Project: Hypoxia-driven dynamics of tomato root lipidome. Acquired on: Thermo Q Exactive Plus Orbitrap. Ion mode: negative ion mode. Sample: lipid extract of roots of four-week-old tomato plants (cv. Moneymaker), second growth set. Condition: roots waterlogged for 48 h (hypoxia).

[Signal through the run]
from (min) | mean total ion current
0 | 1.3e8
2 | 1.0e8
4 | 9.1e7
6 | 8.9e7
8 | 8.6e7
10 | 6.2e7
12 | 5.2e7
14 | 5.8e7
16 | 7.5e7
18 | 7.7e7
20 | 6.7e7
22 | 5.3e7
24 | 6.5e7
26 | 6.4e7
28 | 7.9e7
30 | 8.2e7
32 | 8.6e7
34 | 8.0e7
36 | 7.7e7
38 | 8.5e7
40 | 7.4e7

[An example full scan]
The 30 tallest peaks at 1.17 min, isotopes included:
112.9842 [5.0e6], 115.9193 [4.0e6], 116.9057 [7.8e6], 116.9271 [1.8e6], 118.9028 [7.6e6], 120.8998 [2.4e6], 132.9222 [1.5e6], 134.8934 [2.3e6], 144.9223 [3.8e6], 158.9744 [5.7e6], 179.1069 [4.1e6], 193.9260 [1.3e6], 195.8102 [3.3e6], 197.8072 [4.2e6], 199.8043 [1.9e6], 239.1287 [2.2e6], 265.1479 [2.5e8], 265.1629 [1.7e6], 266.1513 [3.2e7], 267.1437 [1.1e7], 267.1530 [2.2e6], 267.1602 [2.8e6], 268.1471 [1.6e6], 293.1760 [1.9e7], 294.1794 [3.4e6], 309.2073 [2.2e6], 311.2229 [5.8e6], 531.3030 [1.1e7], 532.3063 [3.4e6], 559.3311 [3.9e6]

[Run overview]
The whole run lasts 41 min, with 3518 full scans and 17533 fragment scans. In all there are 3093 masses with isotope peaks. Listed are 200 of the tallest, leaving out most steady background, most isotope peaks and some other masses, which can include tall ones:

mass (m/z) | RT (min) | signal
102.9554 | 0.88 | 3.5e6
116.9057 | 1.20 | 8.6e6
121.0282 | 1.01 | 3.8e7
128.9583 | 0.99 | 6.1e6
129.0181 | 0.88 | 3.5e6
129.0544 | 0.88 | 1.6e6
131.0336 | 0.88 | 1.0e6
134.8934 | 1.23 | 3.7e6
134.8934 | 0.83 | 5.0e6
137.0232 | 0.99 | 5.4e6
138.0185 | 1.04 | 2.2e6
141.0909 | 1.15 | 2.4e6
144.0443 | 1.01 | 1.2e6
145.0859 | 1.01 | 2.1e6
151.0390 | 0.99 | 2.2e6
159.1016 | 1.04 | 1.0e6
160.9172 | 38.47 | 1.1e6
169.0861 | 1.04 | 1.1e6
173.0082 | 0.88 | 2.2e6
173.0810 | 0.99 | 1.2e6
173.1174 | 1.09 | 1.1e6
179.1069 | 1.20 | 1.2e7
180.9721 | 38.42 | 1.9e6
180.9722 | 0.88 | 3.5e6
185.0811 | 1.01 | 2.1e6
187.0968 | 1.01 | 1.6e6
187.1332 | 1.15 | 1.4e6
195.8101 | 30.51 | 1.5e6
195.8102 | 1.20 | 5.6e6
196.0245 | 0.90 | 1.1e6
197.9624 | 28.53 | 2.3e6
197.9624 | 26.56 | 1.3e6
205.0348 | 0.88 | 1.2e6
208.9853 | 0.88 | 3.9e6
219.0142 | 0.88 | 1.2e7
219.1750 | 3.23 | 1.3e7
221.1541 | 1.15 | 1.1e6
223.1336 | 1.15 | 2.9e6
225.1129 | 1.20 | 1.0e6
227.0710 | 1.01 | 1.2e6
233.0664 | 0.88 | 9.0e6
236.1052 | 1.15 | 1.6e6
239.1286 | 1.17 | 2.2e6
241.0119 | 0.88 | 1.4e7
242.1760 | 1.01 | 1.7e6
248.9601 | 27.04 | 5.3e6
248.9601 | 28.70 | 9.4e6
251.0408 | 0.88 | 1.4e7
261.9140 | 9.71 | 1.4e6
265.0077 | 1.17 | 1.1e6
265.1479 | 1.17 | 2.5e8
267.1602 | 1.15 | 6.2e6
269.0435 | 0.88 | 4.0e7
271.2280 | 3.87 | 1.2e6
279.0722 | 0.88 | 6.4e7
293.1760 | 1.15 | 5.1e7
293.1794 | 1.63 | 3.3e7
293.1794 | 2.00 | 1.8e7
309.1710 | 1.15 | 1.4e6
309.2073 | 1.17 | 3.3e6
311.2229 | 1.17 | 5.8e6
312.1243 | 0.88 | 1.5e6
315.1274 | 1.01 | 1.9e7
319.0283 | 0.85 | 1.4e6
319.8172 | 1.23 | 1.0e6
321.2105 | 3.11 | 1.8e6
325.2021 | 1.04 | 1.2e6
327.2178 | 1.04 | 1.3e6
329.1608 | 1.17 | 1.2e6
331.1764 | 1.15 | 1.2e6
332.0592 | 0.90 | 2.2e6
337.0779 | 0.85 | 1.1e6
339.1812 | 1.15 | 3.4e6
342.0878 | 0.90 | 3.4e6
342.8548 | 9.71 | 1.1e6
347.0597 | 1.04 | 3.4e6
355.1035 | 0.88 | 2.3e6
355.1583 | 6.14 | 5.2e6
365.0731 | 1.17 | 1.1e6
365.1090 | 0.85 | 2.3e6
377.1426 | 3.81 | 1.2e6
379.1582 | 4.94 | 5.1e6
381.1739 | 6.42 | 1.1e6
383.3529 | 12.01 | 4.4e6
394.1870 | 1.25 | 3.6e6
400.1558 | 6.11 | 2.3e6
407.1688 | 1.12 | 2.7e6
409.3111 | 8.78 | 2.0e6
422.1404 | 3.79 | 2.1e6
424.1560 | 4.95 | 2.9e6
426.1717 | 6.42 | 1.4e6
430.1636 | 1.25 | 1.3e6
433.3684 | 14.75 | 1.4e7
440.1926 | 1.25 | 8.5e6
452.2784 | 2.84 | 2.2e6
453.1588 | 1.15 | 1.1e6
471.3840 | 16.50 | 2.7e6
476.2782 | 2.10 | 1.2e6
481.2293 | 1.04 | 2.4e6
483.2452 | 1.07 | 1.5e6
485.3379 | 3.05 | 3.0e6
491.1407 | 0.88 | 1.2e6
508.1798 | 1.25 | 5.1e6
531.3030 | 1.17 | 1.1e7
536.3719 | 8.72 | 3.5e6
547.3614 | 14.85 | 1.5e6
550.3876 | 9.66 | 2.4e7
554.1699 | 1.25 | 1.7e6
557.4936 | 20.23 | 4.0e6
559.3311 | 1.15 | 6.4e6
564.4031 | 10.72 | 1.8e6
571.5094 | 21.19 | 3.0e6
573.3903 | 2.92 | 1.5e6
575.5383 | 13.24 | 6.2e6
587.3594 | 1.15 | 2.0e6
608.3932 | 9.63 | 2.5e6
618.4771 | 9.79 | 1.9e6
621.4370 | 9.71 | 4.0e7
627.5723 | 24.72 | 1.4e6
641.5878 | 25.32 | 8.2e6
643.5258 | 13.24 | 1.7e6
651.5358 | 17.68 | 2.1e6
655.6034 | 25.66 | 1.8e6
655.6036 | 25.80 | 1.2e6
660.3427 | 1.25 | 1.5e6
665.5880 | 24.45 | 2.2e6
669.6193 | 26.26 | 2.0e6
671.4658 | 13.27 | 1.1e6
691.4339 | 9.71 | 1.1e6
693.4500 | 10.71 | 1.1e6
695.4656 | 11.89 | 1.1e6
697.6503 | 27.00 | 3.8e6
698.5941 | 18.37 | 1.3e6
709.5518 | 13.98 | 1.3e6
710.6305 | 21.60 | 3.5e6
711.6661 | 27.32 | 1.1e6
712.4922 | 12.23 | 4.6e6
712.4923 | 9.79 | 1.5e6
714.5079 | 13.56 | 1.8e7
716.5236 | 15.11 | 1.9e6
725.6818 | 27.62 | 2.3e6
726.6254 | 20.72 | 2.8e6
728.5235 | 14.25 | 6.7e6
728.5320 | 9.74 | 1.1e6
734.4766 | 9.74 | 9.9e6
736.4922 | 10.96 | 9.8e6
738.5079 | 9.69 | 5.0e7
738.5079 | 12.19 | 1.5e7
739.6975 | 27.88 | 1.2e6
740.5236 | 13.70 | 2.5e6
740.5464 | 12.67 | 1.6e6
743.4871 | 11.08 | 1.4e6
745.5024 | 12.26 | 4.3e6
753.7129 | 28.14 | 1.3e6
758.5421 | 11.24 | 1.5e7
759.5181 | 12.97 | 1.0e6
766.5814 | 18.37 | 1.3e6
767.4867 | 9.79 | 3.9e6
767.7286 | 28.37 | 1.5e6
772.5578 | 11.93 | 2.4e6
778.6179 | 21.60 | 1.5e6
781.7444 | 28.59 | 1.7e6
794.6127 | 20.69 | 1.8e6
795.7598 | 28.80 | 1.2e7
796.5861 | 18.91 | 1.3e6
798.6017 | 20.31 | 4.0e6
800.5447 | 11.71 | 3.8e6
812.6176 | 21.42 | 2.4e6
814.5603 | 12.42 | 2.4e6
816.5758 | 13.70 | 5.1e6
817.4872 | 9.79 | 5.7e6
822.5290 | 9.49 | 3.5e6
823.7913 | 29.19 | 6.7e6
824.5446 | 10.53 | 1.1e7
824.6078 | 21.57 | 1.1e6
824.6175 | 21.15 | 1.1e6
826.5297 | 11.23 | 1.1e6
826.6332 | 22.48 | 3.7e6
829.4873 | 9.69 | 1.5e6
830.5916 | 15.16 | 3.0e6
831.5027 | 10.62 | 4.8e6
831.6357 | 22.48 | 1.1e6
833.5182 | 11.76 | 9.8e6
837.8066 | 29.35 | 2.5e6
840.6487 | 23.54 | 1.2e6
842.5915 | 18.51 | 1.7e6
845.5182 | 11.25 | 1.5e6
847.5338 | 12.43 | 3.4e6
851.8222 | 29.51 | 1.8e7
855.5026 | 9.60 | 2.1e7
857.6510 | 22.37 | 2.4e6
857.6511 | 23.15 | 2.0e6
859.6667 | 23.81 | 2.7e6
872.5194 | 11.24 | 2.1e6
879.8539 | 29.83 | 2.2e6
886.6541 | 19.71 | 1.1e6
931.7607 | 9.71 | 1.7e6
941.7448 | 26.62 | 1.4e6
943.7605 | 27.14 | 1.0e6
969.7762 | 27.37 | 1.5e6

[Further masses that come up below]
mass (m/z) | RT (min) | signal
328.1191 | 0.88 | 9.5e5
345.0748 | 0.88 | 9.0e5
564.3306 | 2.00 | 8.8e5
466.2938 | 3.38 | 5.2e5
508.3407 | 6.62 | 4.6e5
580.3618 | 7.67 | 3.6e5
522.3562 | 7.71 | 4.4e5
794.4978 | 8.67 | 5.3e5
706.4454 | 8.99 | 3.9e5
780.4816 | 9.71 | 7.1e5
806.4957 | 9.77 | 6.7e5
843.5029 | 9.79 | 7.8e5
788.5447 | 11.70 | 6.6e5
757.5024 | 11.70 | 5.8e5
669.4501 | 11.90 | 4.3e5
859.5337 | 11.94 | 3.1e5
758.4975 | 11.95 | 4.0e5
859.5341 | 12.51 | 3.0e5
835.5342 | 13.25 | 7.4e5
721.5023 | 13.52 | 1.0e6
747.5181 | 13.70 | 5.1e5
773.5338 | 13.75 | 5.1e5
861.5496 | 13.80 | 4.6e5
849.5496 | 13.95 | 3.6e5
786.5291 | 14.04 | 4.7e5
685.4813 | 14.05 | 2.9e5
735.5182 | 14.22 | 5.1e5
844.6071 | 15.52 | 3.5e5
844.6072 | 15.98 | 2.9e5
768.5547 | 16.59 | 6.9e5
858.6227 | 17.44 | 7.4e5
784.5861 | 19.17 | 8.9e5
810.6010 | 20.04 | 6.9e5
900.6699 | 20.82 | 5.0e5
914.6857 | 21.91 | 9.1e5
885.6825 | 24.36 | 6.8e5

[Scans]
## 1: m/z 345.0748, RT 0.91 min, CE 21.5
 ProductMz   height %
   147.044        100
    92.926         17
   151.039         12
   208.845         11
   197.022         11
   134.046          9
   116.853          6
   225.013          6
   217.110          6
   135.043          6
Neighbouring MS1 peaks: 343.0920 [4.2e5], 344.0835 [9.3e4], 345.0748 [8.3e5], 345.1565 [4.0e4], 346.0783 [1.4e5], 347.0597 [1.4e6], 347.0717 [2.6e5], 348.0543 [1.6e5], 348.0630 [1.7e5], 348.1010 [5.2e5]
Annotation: Likely 1-O-trans-cinnamoyl-beta-D-glucopyranose, O=C(C=Cc1ccccc1)OC1OC(CO)C(O)C(O)C1O or a close isomer (C15H18O7, [M+Cl]-).
Peaks: 197.022 C6H10ClO5-; 147.044 C9H7O2-

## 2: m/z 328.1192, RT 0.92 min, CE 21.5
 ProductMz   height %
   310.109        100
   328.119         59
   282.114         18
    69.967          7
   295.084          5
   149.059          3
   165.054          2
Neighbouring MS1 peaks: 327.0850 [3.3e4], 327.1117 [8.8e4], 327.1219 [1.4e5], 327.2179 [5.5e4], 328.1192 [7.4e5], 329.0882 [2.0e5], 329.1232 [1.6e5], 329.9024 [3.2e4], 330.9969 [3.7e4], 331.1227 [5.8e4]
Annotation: C18H19NO5, seen as [M-H]-. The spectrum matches N-trans-Feruloyloctopamine, O=C(C=Cc1ccc(O)c(OC)c1)NCC(O)c1ccc(O)cc1 (MSI level 2). Class: Cinnamic acids and derivatives.
Peaks: 328.119 C18H18NO5- (precursor); 310.109 C18H16NO4- loss of H2O

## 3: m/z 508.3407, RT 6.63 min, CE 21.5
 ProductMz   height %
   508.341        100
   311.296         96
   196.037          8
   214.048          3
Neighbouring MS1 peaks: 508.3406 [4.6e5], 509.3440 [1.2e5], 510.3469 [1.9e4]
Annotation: Level 3: LPE 20:0 | C25H52NO7P | [M-H]-. Branching and the place of the chain on the backbone are not determined.
Peaks: 508.341 C25H51NO7P- (precursor); 311.296 C20H39O2-; 196.037 C5H11NO5P-

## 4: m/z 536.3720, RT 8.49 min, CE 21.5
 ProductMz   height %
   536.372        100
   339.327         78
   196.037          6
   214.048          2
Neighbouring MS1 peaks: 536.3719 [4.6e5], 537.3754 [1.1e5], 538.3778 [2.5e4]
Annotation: [M-H]- of LPE 22:0, C27H56NO7P (rule-based lipid annotation).
Peaks: 536.372 C27H55NO7P- (precursor); 339.327 C22H43O2-; 196.037 C5H11NO5P-

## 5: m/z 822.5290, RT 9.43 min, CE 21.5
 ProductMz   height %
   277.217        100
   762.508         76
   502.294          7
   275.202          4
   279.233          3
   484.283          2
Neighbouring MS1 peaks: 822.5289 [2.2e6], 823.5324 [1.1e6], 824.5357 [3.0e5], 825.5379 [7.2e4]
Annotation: Level 3: PC 18:3_18:3 | C44H76NO8P | [M+HCOO]-. Chain lengths come from the fragments; sn-positions and double-bond positions are open.
Peaks: 762.508 C43H73NO8P- loss of C2H4O2; 502.294 C25H45NO7P-; 277.217 C18H29O2-; 275.202 C18H27O2-

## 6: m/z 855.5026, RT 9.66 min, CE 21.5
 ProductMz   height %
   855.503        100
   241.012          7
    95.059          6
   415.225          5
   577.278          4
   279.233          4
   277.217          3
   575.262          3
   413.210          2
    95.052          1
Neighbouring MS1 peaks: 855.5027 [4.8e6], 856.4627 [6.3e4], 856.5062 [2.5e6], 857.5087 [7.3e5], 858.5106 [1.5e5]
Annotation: phosphatidylinositol; PI 18:2_18:3; C45H77O13P; [M-H]-. Chain lengths come from the fragments; sn-positions and double-bond positions are open.
Peaks: 855.503 C45H76O13P- (precursor); 577.278 C27H46O11P-; 575.262 C27H44O11P-; 415.225 C21H36O6P-; 413.210 C21H34O6P-; 279.233 C18H31O2-; 277.217 C18H29O2-; 241.012 C6H10O8P-

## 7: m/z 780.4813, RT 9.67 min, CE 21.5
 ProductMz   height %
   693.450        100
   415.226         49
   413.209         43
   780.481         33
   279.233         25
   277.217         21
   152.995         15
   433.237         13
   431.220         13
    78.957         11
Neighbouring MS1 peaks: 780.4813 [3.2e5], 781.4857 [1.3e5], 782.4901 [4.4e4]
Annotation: phosphatidylserine; PS 18:2_18:3; C42H72NO10P; [M-H]-.
Peaks: 780.481 C42H71NO10P- (precursor); 693.450 C39H66O8P- loss of C3H5NO2; 433.237 C24H36NO4P-•; 431.220 C21H36O7P-; 415.226 C21H36O6P-; 413.209 C21H34O6P-; 279.233 C18H31O2-; 277.217 C18H29O2-

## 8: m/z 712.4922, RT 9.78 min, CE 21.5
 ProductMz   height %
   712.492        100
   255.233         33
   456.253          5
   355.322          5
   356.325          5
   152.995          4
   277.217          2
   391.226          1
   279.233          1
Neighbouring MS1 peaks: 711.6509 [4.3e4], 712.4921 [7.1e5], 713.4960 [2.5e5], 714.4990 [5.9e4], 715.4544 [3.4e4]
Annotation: [M-H]- of PE 34:3, C39H72NO8P.
Peaks: 712.492 C39H71NO8P- (precursor); 456.253 C23H39NO6P-; 355.322 C22H43O3-; 277.217 C18H29O2-; 255.233 C16H31O2-

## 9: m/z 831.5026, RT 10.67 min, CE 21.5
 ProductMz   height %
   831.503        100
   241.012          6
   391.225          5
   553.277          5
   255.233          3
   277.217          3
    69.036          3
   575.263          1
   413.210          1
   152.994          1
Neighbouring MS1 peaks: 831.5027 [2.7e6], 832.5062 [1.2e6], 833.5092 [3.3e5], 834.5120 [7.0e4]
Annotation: Fragments are those of a phosphatidylinositol. Mass fits PI 16:0_18:3, C43H77O13P, as [M-H]-. Double-bond positions are not determined.
Peaks: 831.503 C43H76O13P- (precursor); 575.263 C27H44O11P-; 553.277 C25H46O11P-; 413.210 C21H34O6P-; 391.225 C19H36O6P-; 277.217 C18H29O2-; 255.233 C16H31O2-; 241.012 C6H10O8P-

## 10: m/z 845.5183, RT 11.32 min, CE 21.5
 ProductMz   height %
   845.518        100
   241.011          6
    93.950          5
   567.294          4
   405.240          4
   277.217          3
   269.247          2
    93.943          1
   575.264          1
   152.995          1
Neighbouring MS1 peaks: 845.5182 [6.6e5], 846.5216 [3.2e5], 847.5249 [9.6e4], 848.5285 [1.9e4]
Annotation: The fragments point to phosphatidylinositol: PI 17:0_18:3, C44H79O13P, [M-H]-. Chain lengths come from the fragments; sn-positions and double-bond positions are open.
Peaks: 845.518 C44H78O13P- (precursor); 567.294 C26H48O11P-; 405.240 C20H38O6P-; 277.217 C18H29O2-; 241.011 C6H10O8P-

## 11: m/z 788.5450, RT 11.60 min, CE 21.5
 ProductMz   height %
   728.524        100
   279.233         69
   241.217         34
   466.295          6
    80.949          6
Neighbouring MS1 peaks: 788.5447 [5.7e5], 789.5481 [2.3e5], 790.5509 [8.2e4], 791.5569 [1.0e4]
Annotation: PC 15:0_18:2, C41H78NO8P, [M+HCOO]-; phosphatidylcholine by its class-specific fragments. Chain lengths come from the fragments; sn-positions and double-bond positions are open.
Peaks: 728.524 C40H75NO8P- loss of C2H4O2; 279.233 C18H31O2-; 241.217 C15H29O2-

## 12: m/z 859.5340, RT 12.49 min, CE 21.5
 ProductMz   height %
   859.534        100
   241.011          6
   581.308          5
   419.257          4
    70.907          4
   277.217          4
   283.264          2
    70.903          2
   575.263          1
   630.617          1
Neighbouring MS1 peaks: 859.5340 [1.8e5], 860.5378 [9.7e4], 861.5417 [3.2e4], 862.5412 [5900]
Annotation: The fragments point to phosphatidylinositol: PI 18:0_18:3, C45H81O13P, [M-H]-.
Peaks: 859.534 C45H80O13P- (precursor); 581.308 C27H50O11P-; 575.263 C27H44O11P-; 419.257 C21H40O6P-; 283.264 C18H35O2-; 277.217 C18H29O2-; 241.011 C6H10O8P-

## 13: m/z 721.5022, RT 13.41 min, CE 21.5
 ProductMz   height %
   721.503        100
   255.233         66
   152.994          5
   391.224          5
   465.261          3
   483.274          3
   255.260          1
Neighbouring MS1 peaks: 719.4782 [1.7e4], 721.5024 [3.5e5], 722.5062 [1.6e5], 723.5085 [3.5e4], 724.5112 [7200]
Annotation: Lipid: PG 16:0_16:0 (C38H75O10P, [M-H]-). The spectrum gives chain length, not branching or attachment site.
Peaks: 721.503 C38H74O10P- (precursor); 465.261 C22H42O8P-; 391.224 C19H36O6P-; 255.233 C16H31O2-

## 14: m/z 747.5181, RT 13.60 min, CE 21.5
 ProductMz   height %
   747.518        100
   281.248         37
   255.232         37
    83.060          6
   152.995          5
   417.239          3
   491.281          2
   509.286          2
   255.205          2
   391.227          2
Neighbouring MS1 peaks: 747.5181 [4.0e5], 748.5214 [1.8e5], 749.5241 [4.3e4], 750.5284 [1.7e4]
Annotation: Fragments are those of a phosphatidylglycerol (or its isomer BMP). Mass fits PG 16:0_18:1, C40H77O10P, as [M-H]-.
Peaks: 747.518 C40H76O10P- (precursor); 391.227 C26H31O3-; 281.248 C18H33O2-; 255.232 C16H31O2-

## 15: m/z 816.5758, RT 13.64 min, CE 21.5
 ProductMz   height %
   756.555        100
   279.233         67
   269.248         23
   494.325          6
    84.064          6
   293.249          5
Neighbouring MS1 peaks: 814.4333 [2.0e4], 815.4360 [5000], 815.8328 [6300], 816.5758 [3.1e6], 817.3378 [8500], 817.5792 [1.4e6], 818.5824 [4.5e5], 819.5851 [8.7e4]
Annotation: Fragments are those of a phosphatidylcholine. Mass fits PC 17:0_18:2, C43H82NO8P, as [M+HCOO]-.
Peaks: 756.555 C42H79NO8P- loss of C2H4O2; 494.325 C24H49NO7P-; 293.249 C19H33O2-; 279.233 C18H31O2-; 269.248 C17H33O2-

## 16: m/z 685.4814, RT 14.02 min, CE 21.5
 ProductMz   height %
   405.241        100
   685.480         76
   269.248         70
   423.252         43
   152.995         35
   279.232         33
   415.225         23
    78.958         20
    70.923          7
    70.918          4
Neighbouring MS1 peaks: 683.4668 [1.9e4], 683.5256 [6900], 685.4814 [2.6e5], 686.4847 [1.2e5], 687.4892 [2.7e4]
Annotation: PA 17:0_18:2, C38H71O8P, [M-H]-; phosphatidic acid by its class-specific fragments. Double-bond positions are not determined.
Peaks: 685.480 C38H70O8P- (precursor); 423.252 C20H40O7P-; 415.225 C21H36O6P-; 405.241 C20H38O6P-; 279.232 C18H31O2-; 269.248 C17H33O2-

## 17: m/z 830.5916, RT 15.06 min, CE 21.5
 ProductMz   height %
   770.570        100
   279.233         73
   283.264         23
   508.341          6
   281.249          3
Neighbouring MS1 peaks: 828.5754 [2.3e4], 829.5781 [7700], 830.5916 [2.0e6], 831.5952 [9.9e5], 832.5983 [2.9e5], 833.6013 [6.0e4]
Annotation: [M+HCOO]- of PC 18:0_18:2, C44H84NO8P (rule-based lipid annotation). Chain lengths come from the fragments; sn-positions and double-bond positions are open.
Peaks: 770.570 C43H81NO8P- loss of C2H4O2; 508.341 C25H51NO7P-; 283.264 C18H35O2-; 279.233 C18H31O2-

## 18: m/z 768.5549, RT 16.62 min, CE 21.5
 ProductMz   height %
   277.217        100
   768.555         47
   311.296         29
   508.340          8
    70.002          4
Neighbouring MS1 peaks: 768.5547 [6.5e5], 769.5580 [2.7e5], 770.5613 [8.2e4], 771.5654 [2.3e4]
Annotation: Level 3: PE 18:3_20:0 | C43H80NO8P | [M-H]-.
Peaks: 768.555 C43H79NO8P- (precursor); 508.340 C25H51NO7P-; 311.296 C20H39O2-; 277.217 C18H29O2-

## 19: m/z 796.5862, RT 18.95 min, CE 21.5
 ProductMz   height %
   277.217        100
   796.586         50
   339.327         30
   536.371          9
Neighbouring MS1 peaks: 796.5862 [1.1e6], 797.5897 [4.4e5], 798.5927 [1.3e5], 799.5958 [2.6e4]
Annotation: Level 3: PE 18:3_22:0 | C45H84NO8P | [M-H]-.
Peaks: 796.586 C45H83NO8P- (precursor); 536.371 C27H55NO7P-; 339.327 C22H43O2-; 277.217 C18H29O2-

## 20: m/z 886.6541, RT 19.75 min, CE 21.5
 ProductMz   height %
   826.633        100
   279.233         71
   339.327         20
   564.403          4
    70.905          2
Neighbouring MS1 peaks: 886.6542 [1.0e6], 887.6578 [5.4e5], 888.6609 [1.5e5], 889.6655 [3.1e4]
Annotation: Fragments are those of a phosphatidylcholine. Mass fits PC 18:2_22:0, C48H92NO8P, as [M+HCOO]-. Double-bond positions are not determined.
Peaks: 826.633 C47H89NO8P- loss of C2H4O2; 339.327 C22H43O2-; 279.233 C18H31O2-

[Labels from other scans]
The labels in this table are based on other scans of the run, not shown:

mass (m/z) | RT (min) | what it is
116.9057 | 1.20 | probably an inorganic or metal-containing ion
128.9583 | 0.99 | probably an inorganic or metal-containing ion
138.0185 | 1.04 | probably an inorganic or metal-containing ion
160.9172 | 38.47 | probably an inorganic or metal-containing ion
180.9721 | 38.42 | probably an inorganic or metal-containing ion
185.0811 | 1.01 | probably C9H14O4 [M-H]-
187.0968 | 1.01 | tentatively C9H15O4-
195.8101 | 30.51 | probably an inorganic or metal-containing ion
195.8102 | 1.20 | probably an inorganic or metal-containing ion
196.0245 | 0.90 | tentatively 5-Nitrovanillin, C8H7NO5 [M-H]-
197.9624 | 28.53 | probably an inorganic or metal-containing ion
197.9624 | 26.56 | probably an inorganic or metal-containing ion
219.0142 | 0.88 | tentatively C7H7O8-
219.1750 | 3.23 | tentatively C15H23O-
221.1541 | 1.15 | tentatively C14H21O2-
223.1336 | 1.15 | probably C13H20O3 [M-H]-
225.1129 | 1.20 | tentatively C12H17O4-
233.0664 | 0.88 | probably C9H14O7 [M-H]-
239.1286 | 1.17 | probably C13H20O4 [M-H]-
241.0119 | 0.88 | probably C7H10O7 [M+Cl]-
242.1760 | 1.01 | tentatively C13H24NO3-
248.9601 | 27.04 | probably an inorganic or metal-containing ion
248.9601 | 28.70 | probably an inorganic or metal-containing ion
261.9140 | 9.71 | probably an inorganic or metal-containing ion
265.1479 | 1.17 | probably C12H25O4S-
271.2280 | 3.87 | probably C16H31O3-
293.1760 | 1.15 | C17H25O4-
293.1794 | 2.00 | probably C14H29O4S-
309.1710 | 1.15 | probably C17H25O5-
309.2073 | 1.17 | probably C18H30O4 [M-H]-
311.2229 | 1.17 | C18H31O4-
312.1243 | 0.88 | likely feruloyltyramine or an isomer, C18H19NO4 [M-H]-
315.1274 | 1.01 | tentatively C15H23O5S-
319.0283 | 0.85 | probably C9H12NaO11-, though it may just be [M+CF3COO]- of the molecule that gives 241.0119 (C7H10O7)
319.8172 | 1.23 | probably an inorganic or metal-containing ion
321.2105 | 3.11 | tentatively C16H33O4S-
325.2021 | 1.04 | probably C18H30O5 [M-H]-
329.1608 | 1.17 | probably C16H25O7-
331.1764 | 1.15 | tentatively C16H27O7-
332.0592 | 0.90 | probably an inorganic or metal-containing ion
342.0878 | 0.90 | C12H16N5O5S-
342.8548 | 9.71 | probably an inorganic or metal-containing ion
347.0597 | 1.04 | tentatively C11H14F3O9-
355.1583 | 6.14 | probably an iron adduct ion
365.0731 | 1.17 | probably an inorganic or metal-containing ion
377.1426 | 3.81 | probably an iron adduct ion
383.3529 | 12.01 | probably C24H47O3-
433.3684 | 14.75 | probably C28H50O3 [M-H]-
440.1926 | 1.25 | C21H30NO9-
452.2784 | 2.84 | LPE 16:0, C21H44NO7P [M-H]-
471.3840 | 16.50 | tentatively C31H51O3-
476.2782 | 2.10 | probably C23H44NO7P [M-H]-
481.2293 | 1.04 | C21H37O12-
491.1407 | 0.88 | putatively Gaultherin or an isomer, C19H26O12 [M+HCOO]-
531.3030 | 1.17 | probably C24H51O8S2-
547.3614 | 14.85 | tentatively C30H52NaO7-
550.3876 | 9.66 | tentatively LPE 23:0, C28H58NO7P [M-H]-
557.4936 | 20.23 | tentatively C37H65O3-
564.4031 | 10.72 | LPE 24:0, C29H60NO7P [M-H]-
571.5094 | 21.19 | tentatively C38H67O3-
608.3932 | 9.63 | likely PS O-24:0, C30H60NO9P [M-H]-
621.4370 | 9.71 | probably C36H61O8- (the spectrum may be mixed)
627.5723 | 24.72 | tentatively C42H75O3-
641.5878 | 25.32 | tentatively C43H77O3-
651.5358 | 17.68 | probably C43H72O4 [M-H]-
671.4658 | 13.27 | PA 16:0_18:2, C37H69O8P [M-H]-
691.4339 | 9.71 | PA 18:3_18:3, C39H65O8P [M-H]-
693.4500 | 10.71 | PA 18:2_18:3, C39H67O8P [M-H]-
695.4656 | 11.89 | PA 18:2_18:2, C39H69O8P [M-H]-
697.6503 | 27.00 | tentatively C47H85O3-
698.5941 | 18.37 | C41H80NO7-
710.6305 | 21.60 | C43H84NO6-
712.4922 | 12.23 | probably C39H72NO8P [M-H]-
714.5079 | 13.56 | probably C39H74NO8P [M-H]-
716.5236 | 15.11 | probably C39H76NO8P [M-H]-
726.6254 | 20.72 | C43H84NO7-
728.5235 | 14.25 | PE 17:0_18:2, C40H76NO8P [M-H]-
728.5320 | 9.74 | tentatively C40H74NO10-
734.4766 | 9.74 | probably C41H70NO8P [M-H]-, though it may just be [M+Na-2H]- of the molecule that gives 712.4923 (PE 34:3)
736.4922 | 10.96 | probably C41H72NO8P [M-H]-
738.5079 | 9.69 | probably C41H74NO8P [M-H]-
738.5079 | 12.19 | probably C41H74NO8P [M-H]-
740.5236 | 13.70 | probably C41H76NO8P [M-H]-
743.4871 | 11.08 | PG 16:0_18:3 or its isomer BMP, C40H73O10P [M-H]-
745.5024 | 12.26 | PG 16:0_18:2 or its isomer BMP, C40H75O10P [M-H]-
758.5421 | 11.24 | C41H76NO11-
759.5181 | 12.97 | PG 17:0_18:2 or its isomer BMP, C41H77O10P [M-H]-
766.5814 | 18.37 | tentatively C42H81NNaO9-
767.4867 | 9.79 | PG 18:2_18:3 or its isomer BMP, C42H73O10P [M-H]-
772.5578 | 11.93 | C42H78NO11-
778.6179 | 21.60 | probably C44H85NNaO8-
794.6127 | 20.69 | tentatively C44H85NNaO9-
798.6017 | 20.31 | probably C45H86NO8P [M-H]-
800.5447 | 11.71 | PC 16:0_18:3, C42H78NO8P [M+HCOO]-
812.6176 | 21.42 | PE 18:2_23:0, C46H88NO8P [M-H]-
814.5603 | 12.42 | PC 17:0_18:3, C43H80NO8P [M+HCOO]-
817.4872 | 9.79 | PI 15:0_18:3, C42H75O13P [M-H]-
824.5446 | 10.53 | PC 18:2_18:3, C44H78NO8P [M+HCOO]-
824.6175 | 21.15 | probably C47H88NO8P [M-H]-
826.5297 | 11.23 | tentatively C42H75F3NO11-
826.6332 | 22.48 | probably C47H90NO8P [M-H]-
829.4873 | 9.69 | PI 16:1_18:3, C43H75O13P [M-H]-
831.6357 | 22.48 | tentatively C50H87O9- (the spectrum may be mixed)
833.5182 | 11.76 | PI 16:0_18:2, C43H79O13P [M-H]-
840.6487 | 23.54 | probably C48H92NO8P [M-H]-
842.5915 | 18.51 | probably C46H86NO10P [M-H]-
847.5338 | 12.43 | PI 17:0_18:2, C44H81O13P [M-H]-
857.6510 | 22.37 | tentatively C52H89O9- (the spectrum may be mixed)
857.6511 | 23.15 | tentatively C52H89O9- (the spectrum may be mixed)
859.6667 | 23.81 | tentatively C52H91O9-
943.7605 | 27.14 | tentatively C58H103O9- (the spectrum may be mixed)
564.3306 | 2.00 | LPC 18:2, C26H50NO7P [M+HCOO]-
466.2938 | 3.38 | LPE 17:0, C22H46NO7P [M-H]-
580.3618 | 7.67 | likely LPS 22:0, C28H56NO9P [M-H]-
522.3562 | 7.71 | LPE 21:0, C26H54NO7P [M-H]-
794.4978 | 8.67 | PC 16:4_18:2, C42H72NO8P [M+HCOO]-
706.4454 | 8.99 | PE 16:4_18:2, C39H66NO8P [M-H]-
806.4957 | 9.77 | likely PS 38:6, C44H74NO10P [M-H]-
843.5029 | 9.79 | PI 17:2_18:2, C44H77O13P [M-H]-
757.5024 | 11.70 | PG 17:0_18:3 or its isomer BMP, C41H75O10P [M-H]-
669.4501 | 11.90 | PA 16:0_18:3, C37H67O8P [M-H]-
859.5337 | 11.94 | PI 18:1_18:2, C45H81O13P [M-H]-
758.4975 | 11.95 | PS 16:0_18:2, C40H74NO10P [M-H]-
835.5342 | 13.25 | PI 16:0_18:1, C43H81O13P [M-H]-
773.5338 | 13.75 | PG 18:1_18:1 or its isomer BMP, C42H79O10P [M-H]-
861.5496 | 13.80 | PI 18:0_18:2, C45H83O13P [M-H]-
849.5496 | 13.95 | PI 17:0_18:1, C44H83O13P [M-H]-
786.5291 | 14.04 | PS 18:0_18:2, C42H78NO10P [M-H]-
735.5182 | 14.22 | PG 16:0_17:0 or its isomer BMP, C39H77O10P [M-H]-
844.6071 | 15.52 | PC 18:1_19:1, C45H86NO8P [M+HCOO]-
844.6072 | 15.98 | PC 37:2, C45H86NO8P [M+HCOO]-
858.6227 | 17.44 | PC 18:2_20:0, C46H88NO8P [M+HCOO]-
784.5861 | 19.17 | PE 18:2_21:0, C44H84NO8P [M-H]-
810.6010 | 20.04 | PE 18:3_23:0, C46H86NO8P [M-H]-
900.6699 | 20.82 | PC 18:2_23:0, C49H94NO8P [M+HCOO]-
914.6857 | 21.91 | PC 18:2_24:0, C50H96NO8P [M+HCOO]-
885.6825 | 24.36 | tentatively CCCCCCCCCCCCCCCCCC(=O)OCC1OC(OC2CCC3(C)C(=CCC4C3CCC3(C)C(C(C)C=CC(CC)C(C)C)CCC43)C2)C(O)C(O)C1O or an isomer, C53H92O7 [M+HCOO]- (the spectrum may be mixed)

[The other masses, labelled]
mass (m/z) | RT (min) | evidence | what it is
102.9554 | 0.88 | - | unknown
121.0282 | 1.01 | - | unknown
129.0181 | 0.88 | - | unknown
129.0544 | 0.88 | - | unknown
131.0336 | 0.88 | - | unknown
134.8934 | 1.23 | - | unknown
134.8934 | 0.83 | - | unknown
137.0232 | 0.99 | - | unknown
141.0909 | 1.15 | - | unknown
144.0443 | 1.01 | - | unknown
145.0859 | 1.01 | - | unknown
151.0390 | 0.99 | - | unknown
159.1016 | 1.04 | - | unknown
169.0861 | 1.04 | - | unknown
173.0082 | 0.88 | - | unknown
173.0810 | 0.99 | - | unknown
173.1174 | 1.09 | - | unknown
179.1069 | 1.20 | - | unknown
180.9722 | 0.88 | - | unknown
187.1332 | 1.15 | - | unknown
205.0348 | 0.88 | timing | probably [M-H]- of the molecule that gives 241.0119 (C7H10O7)
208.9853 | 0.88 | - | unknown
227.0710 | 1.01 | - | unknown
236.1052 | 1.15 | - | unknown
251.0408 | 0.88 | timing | probably [M+HCOO]- of the molecule that gives 241.0119 (C7H10O7)
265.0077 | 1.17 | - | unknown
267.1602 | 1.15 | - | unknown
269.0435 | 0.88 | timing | probably [M+Cl]- of the molecule that gives 233.0664 (C9H14O7)
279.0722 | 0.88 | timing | probably [M+HCOO]- of the molecule that gives 233.0664 (C9H14O7)
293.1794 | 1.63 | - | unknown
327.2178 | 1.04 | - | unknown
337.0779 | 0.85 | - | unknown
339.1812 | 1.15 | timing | probably [M+HCOO]- of the molecule that gives 293.1760 (C17H26O4)
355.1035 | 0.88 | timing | probably [M+HCOO]- of the molecule that gives 345.0748 (likely 1-O-trans-cinnamoyl-beta-D-glucopyranose or an isomer)
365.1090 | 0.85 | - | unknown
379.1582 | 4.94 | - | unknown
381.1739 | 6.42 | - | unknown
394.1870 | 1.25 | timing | probably [M-H]- of the molecule that gives 440.1926 (C20H29NO7)
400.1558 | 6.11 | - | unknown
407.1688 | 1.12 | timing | probably [M+CF3COO]- of the molecule that gives 293.1760 (C17H26O4)
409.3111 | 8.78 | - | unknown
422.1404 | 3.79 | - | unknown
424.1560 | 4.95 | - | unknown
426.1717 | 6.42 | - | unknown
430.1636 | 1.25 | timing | probably [M+Cl]- of the molecule that gives 440.1926 (C20H29NO7)
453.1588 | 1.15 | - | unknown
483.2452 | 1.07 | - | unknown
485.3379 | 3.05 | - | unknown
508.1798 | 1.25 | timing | probably [M+HCOO+HCOONa]- of the molecule that gives 440.1926 (C20H29NO7)
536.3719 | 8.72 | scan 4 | LPE 22:0, C27H56NO7P [M-H]-
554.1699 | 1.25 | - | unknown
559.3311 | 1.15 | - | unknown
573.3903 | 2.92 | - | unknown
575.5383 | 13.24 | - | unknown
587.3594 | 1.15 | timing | probably [2M-H]- of the molecule that gives 293.1760 (C17H26O4)
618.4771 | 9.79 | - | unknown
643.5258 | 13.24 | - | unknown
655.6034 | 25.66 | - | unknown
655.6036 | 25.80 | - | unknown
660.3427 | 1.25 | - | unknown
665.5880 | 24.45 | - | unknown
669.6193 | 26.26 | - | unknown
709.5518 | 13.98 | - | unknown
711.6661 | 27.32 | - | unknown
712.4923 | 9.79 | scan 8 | PE 34:3, C39H72NO8P [M-H]-
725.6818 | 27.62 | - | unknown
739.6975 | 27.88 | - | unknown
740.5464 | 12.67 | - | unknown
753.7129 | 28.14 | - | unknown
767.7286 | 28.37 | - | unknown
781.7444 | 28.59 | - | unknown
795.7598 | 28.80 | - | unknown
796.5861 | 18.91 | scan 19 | PE 18:3_22:0, C45H84NO8P [M-H]-
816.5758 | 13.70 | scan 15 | PC 17:0_18:2, C43H82NO8P [M+HCOO]-
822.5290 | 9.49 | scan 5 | PC 18:3_18:3, C44H76NO8P [M+HCOO]-
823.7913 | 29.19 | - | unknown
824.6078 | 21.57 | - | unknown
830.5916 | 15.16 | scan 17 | PC 18:0_18:2, C44H84NO8P [M+HCOO]-
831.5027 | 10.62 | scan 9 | PI 16:0_18:3, C43H77O13P [M-H]-
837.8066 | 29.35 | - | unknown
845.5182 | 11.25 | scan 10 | PI 17:0_18:3, C44H79O13P [M-H]-
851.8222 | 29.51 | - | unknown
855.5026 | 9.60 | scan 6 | PI 18:2_18:3, C45H77O13P [M-H]-
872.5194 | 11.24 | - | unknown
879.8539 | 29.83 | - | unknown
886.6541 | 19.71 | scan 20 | PC 18:2_22:0, C48H92NO8P [M+HCOO]-
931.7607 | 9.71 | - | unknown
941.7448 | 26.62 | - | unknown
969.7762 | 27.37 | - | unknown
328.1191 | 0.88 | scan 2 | putatively N-trans-Feruloyloctopamine, C18H19NO5 [M-H]-
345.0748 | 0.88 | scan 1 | likely 1-O-trans-cinnamoyl-beta-D-glucopyranose or an isomer, C15H18O7 [M+Cl]-
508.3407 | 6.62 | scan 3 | LPE 20:0, C25H52NO7P [M-H]-
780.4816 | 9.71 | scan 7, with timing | PS 18:2_18:3, C42H72NO10P [M-H]-, though it may just be [M-H+HCOONa]- of the molecule that gives 712.4923 (PE 34:3)
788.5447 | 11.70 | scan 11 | PC 15:0_18:2, C41H78NO8P [M+HCOO]-
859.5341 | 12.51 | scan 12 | PI 18:0_18:3, C45H81O13P [M-H]-
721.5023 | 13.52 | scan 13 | PG 16:0_16:0 or its isomer BMP, C38H75O10P [M-H]-
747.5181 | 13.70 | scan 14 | PG 16:0_18:1 or its isomer BMP, C40H77O10P [M-H]-
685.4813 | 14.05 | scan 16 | PA 17:0_18:2, C38H71O8P [M-H]-
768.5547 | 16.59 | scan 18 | PE 18:3_20:0, C43H80NO8P [M-H]-

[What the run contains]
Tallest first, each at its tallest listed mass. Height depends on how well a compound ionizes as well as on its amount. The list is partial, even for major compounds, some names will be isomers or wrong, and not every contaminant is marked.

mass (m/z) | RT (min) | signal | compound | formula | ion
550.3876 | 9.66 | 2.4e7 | tentatively LPE 23:0 | C28H58NO7P | [M-H]-
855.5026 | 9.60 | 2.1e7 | PI 18:2_18:3 | C45H77O13P | [M-H]-
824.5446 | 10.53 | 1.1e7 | PC 18:2_18:3 | C44H78NO8P | [M+HCOO]-
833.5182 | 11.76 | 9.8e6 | PI 16:0_18:2 | C43H79O13P | [M-H]-
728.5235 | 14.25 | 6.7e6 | PE 17:0_18:2 | C40H76NO8P | [M-H]-
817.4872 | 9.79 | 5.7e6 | PI 15:0_18:3 | C42H75O13P | [M-H]-
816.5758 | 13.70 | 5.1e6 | PC 17:0_18:2 | C43H82NO8P | [M+HCOO]-
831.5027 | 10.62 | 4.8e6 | PI 16:0_18:3 | C43H77O13P | [M-H]-
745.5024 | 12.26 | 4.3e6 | PG 16:0_18:2 or its isomer BMP | C40H75O10P | [M-H]-
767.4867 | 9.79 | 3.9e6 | PG 18:2_18:3 or its isomer BMP | C42H73O10P | [M-H]-
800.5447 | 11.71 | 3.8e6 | PC 16:0_18:3 | C42H78NO8P | [M+HCOO]-
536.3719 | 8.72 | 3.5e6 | LPE 22:0 | C27H56NO7P | [M-H]-
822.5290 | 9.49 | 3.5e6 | PC 18:3_18:3 | C44H76NO8P | [M+HCOO]-
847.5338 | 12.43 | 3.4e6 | PI 17:0_18:2 | C44H81O13P | [M-H]-
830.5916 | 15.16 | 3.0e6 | PC 18:0_18:2 | C44H84NO8P | [M+HCOO]-
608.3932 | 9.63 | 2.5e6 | likely PS O-24:0 | C30H60NO9P | [M-H]-
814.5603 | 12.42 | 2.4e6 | PC 17:0_18:3 | C43H80NO8P | [M+HCOO]-
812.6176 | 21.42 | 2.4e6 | PE 18:2_23:0 | C46H88NO8P | [M-H]-
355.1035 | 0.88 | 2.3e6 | likely 1-O-trans-cinnamoyl-beta-D-glucopyranose or an isomer | C15H18O7 | probably [M+HCOO]-
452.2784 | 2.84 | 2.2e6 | LPE 16:0 | C21H44NO7P | [M-H]-
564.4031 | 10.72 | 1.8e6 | LPE 24:0 | C29H60NO7P | [M-H]-
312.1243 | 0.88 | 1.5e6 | likely feruloyltyramine or an isomer | C18H19NO4 | [M-H]-
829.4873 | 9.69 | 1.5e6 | PI 16:1_18:3 | C43H75O13P | [M-H]-
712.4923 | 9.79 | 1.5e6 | PE 34:3 | C39H72NO8P | [M-H]-
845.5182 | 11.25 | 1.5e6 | PI 17:0_18:3 | C44H79O13P | [M-H]-
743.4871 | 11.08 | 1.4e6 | PG 16:0_18:3 or its isomer BMP | C40H73O10P | [M-H]-
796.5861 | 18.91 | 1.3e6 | PE 18:3_22:0 | C45H84NO8P | [M-H]-
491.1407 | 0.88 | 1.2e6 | putatively Gaultherin or an isomer | C19H26O12 | [M+HCOO]-
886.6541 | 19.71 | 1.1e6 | PC 18:2_22:0 | C48H92NO8P | [M+HCOO]-
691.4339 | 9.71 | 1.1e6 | PA 18:3_18:3 | C39H65O8P | [M-H]-
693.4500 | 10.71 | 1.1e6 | PA 18:2_18:3 | C39H67O8P | [M-H]-
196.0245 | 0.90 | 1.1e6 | tentatively 5-Nitrovanillin | C8H7NO5 | [M-H]-
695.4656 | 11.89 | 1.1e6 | PA 18:2_18:2 | C39H69O8P | [M-H]-
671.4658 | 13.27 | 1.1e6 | PA 16:0_18:2 | C37H69O8P | [M-H]-
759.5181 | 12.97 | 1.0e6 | PG 17:0_18:2 or its isomer BMP | C41H77O10P | [M-H]-
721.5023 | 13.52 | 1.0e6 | PG 16:0_16:0 or its isomer BMP | C38H75O10P | [M-H]-
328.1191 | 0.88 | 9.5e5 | putatively N-trans-Feruloyloctopamine | C18H19NO5 | [M-H]-
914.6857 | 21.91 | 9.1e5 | PC 18:2_24:0 | C50H96NO8P | [M+HCOO]-
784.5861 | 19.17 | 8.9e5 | PE 18:2_21:0 | C44H84NO8P | [M-H]-
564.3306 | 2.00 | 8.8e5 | LPC 18:2 | C26H50NO7P | [M+HCOO]-
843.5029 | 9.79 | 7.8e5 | PI 17:2_18:2 | C44H77O13P | [M-H]-
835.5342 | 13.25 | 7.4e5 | PI 16:0_18:1 | C43H81O13P | [M-H]-
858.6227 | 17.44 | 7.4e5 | PC 18:2_20:0 | C46H88NO8P | [M+HCOO]-
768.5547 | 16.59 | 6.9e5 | PE 18:3_20:0 | C43H80NO8P | [M-H]-
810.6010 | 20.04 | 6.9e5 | PE 18:3_23:0 | C46H86NO8P | [M-H]-
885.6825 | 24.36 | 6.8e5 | tentatively CCCCCCCCCCCCCCCCCC(=O)OCC1OC(OC2CCC3(C)C(=CCC4C3CCC3(C)C(C(C)C=CC(CC)C(C)C)CCC43)C2)C(O)C(O)C1O or an isomer (the spectrum may be mixed) | C53H92O7 | [M+HCOO]-
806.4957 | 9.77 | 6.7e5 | likely PS 38:6 | C44H74NO10P | [M-H]-
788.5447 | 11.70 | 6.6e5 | PC 15:0_18:2 | C41H78NO8P | [M+HCOO]-
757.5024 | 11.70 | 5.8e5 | PG 17:0_18:3 or its isomer BMP | C41H75O10P | [M-H]-
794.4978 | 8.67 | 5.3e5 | PC 16:4_18:2 | C42H72NO8P | [M+HCOO]-
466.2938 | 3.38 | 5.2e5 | LPE 17:0 | C22H46NO7P | [M-H]-
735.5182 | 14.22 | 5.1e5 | PG 16:0_17:0 or its isomer BMP | C39H77O10P | [M-H]-
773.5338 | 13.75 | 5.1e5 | PG 18:1_18:1 or its isomer BMP | C42H79O10P | [M-H]-
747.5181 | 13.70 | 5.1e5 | PG 16:0_18:1 or its isomer BMP | C40H77O10P | [M-H]-
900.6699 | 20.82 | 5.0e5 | PC 18:2_23:0 | C49H94NO8P | [M+HCOO]-
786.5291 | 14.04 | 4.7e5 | PS 18:0_18:2 | C42H78NO10P | [M-H]-
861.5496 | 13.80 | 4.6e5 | PI 18:0_18:2 | C45H83O13P | [M-H]-
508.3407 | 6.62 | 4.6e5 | LPE 20:0 | C25H52NO7P | [M-H]-
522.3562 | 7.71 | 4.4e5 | LPE 21:0 | C26H54NO7P | [M-H]-
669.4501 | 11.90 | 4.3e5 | PA 16:0_18:3 | C37H67O8P | [M-H]-
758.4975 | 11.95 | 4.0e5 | PS 16:0_18:2 | C40H74NO10P | [M-H]-
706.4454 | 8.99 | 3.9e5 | PE 16:4_18:2 | C39H66NO8P | [M-H]-
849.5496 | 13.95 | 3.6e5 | PI 17:0_18:1 | C44H83O13P | [M-H]-
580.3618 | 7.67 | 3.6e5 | likely LPS 22:0 | C28H56NO9P | [M-H]-
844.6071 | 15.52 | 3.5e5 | PC 18:1_19:1 | C45H86NO8P | [M+HCOO]-
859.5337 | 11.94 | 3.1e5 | PI 18:1_18:2 | C45H81O13P | [M-H]-
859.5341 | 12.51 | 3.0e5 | PI 18:0_18:3 | C45H81O13P | [M-H]-
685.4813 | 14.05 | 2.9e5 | PA 17:0_18:2 | C38H71O8P | [M-H]-
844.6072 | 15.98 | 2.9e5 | PC 37:2 | C45H86NO8P | [M+HCOO]-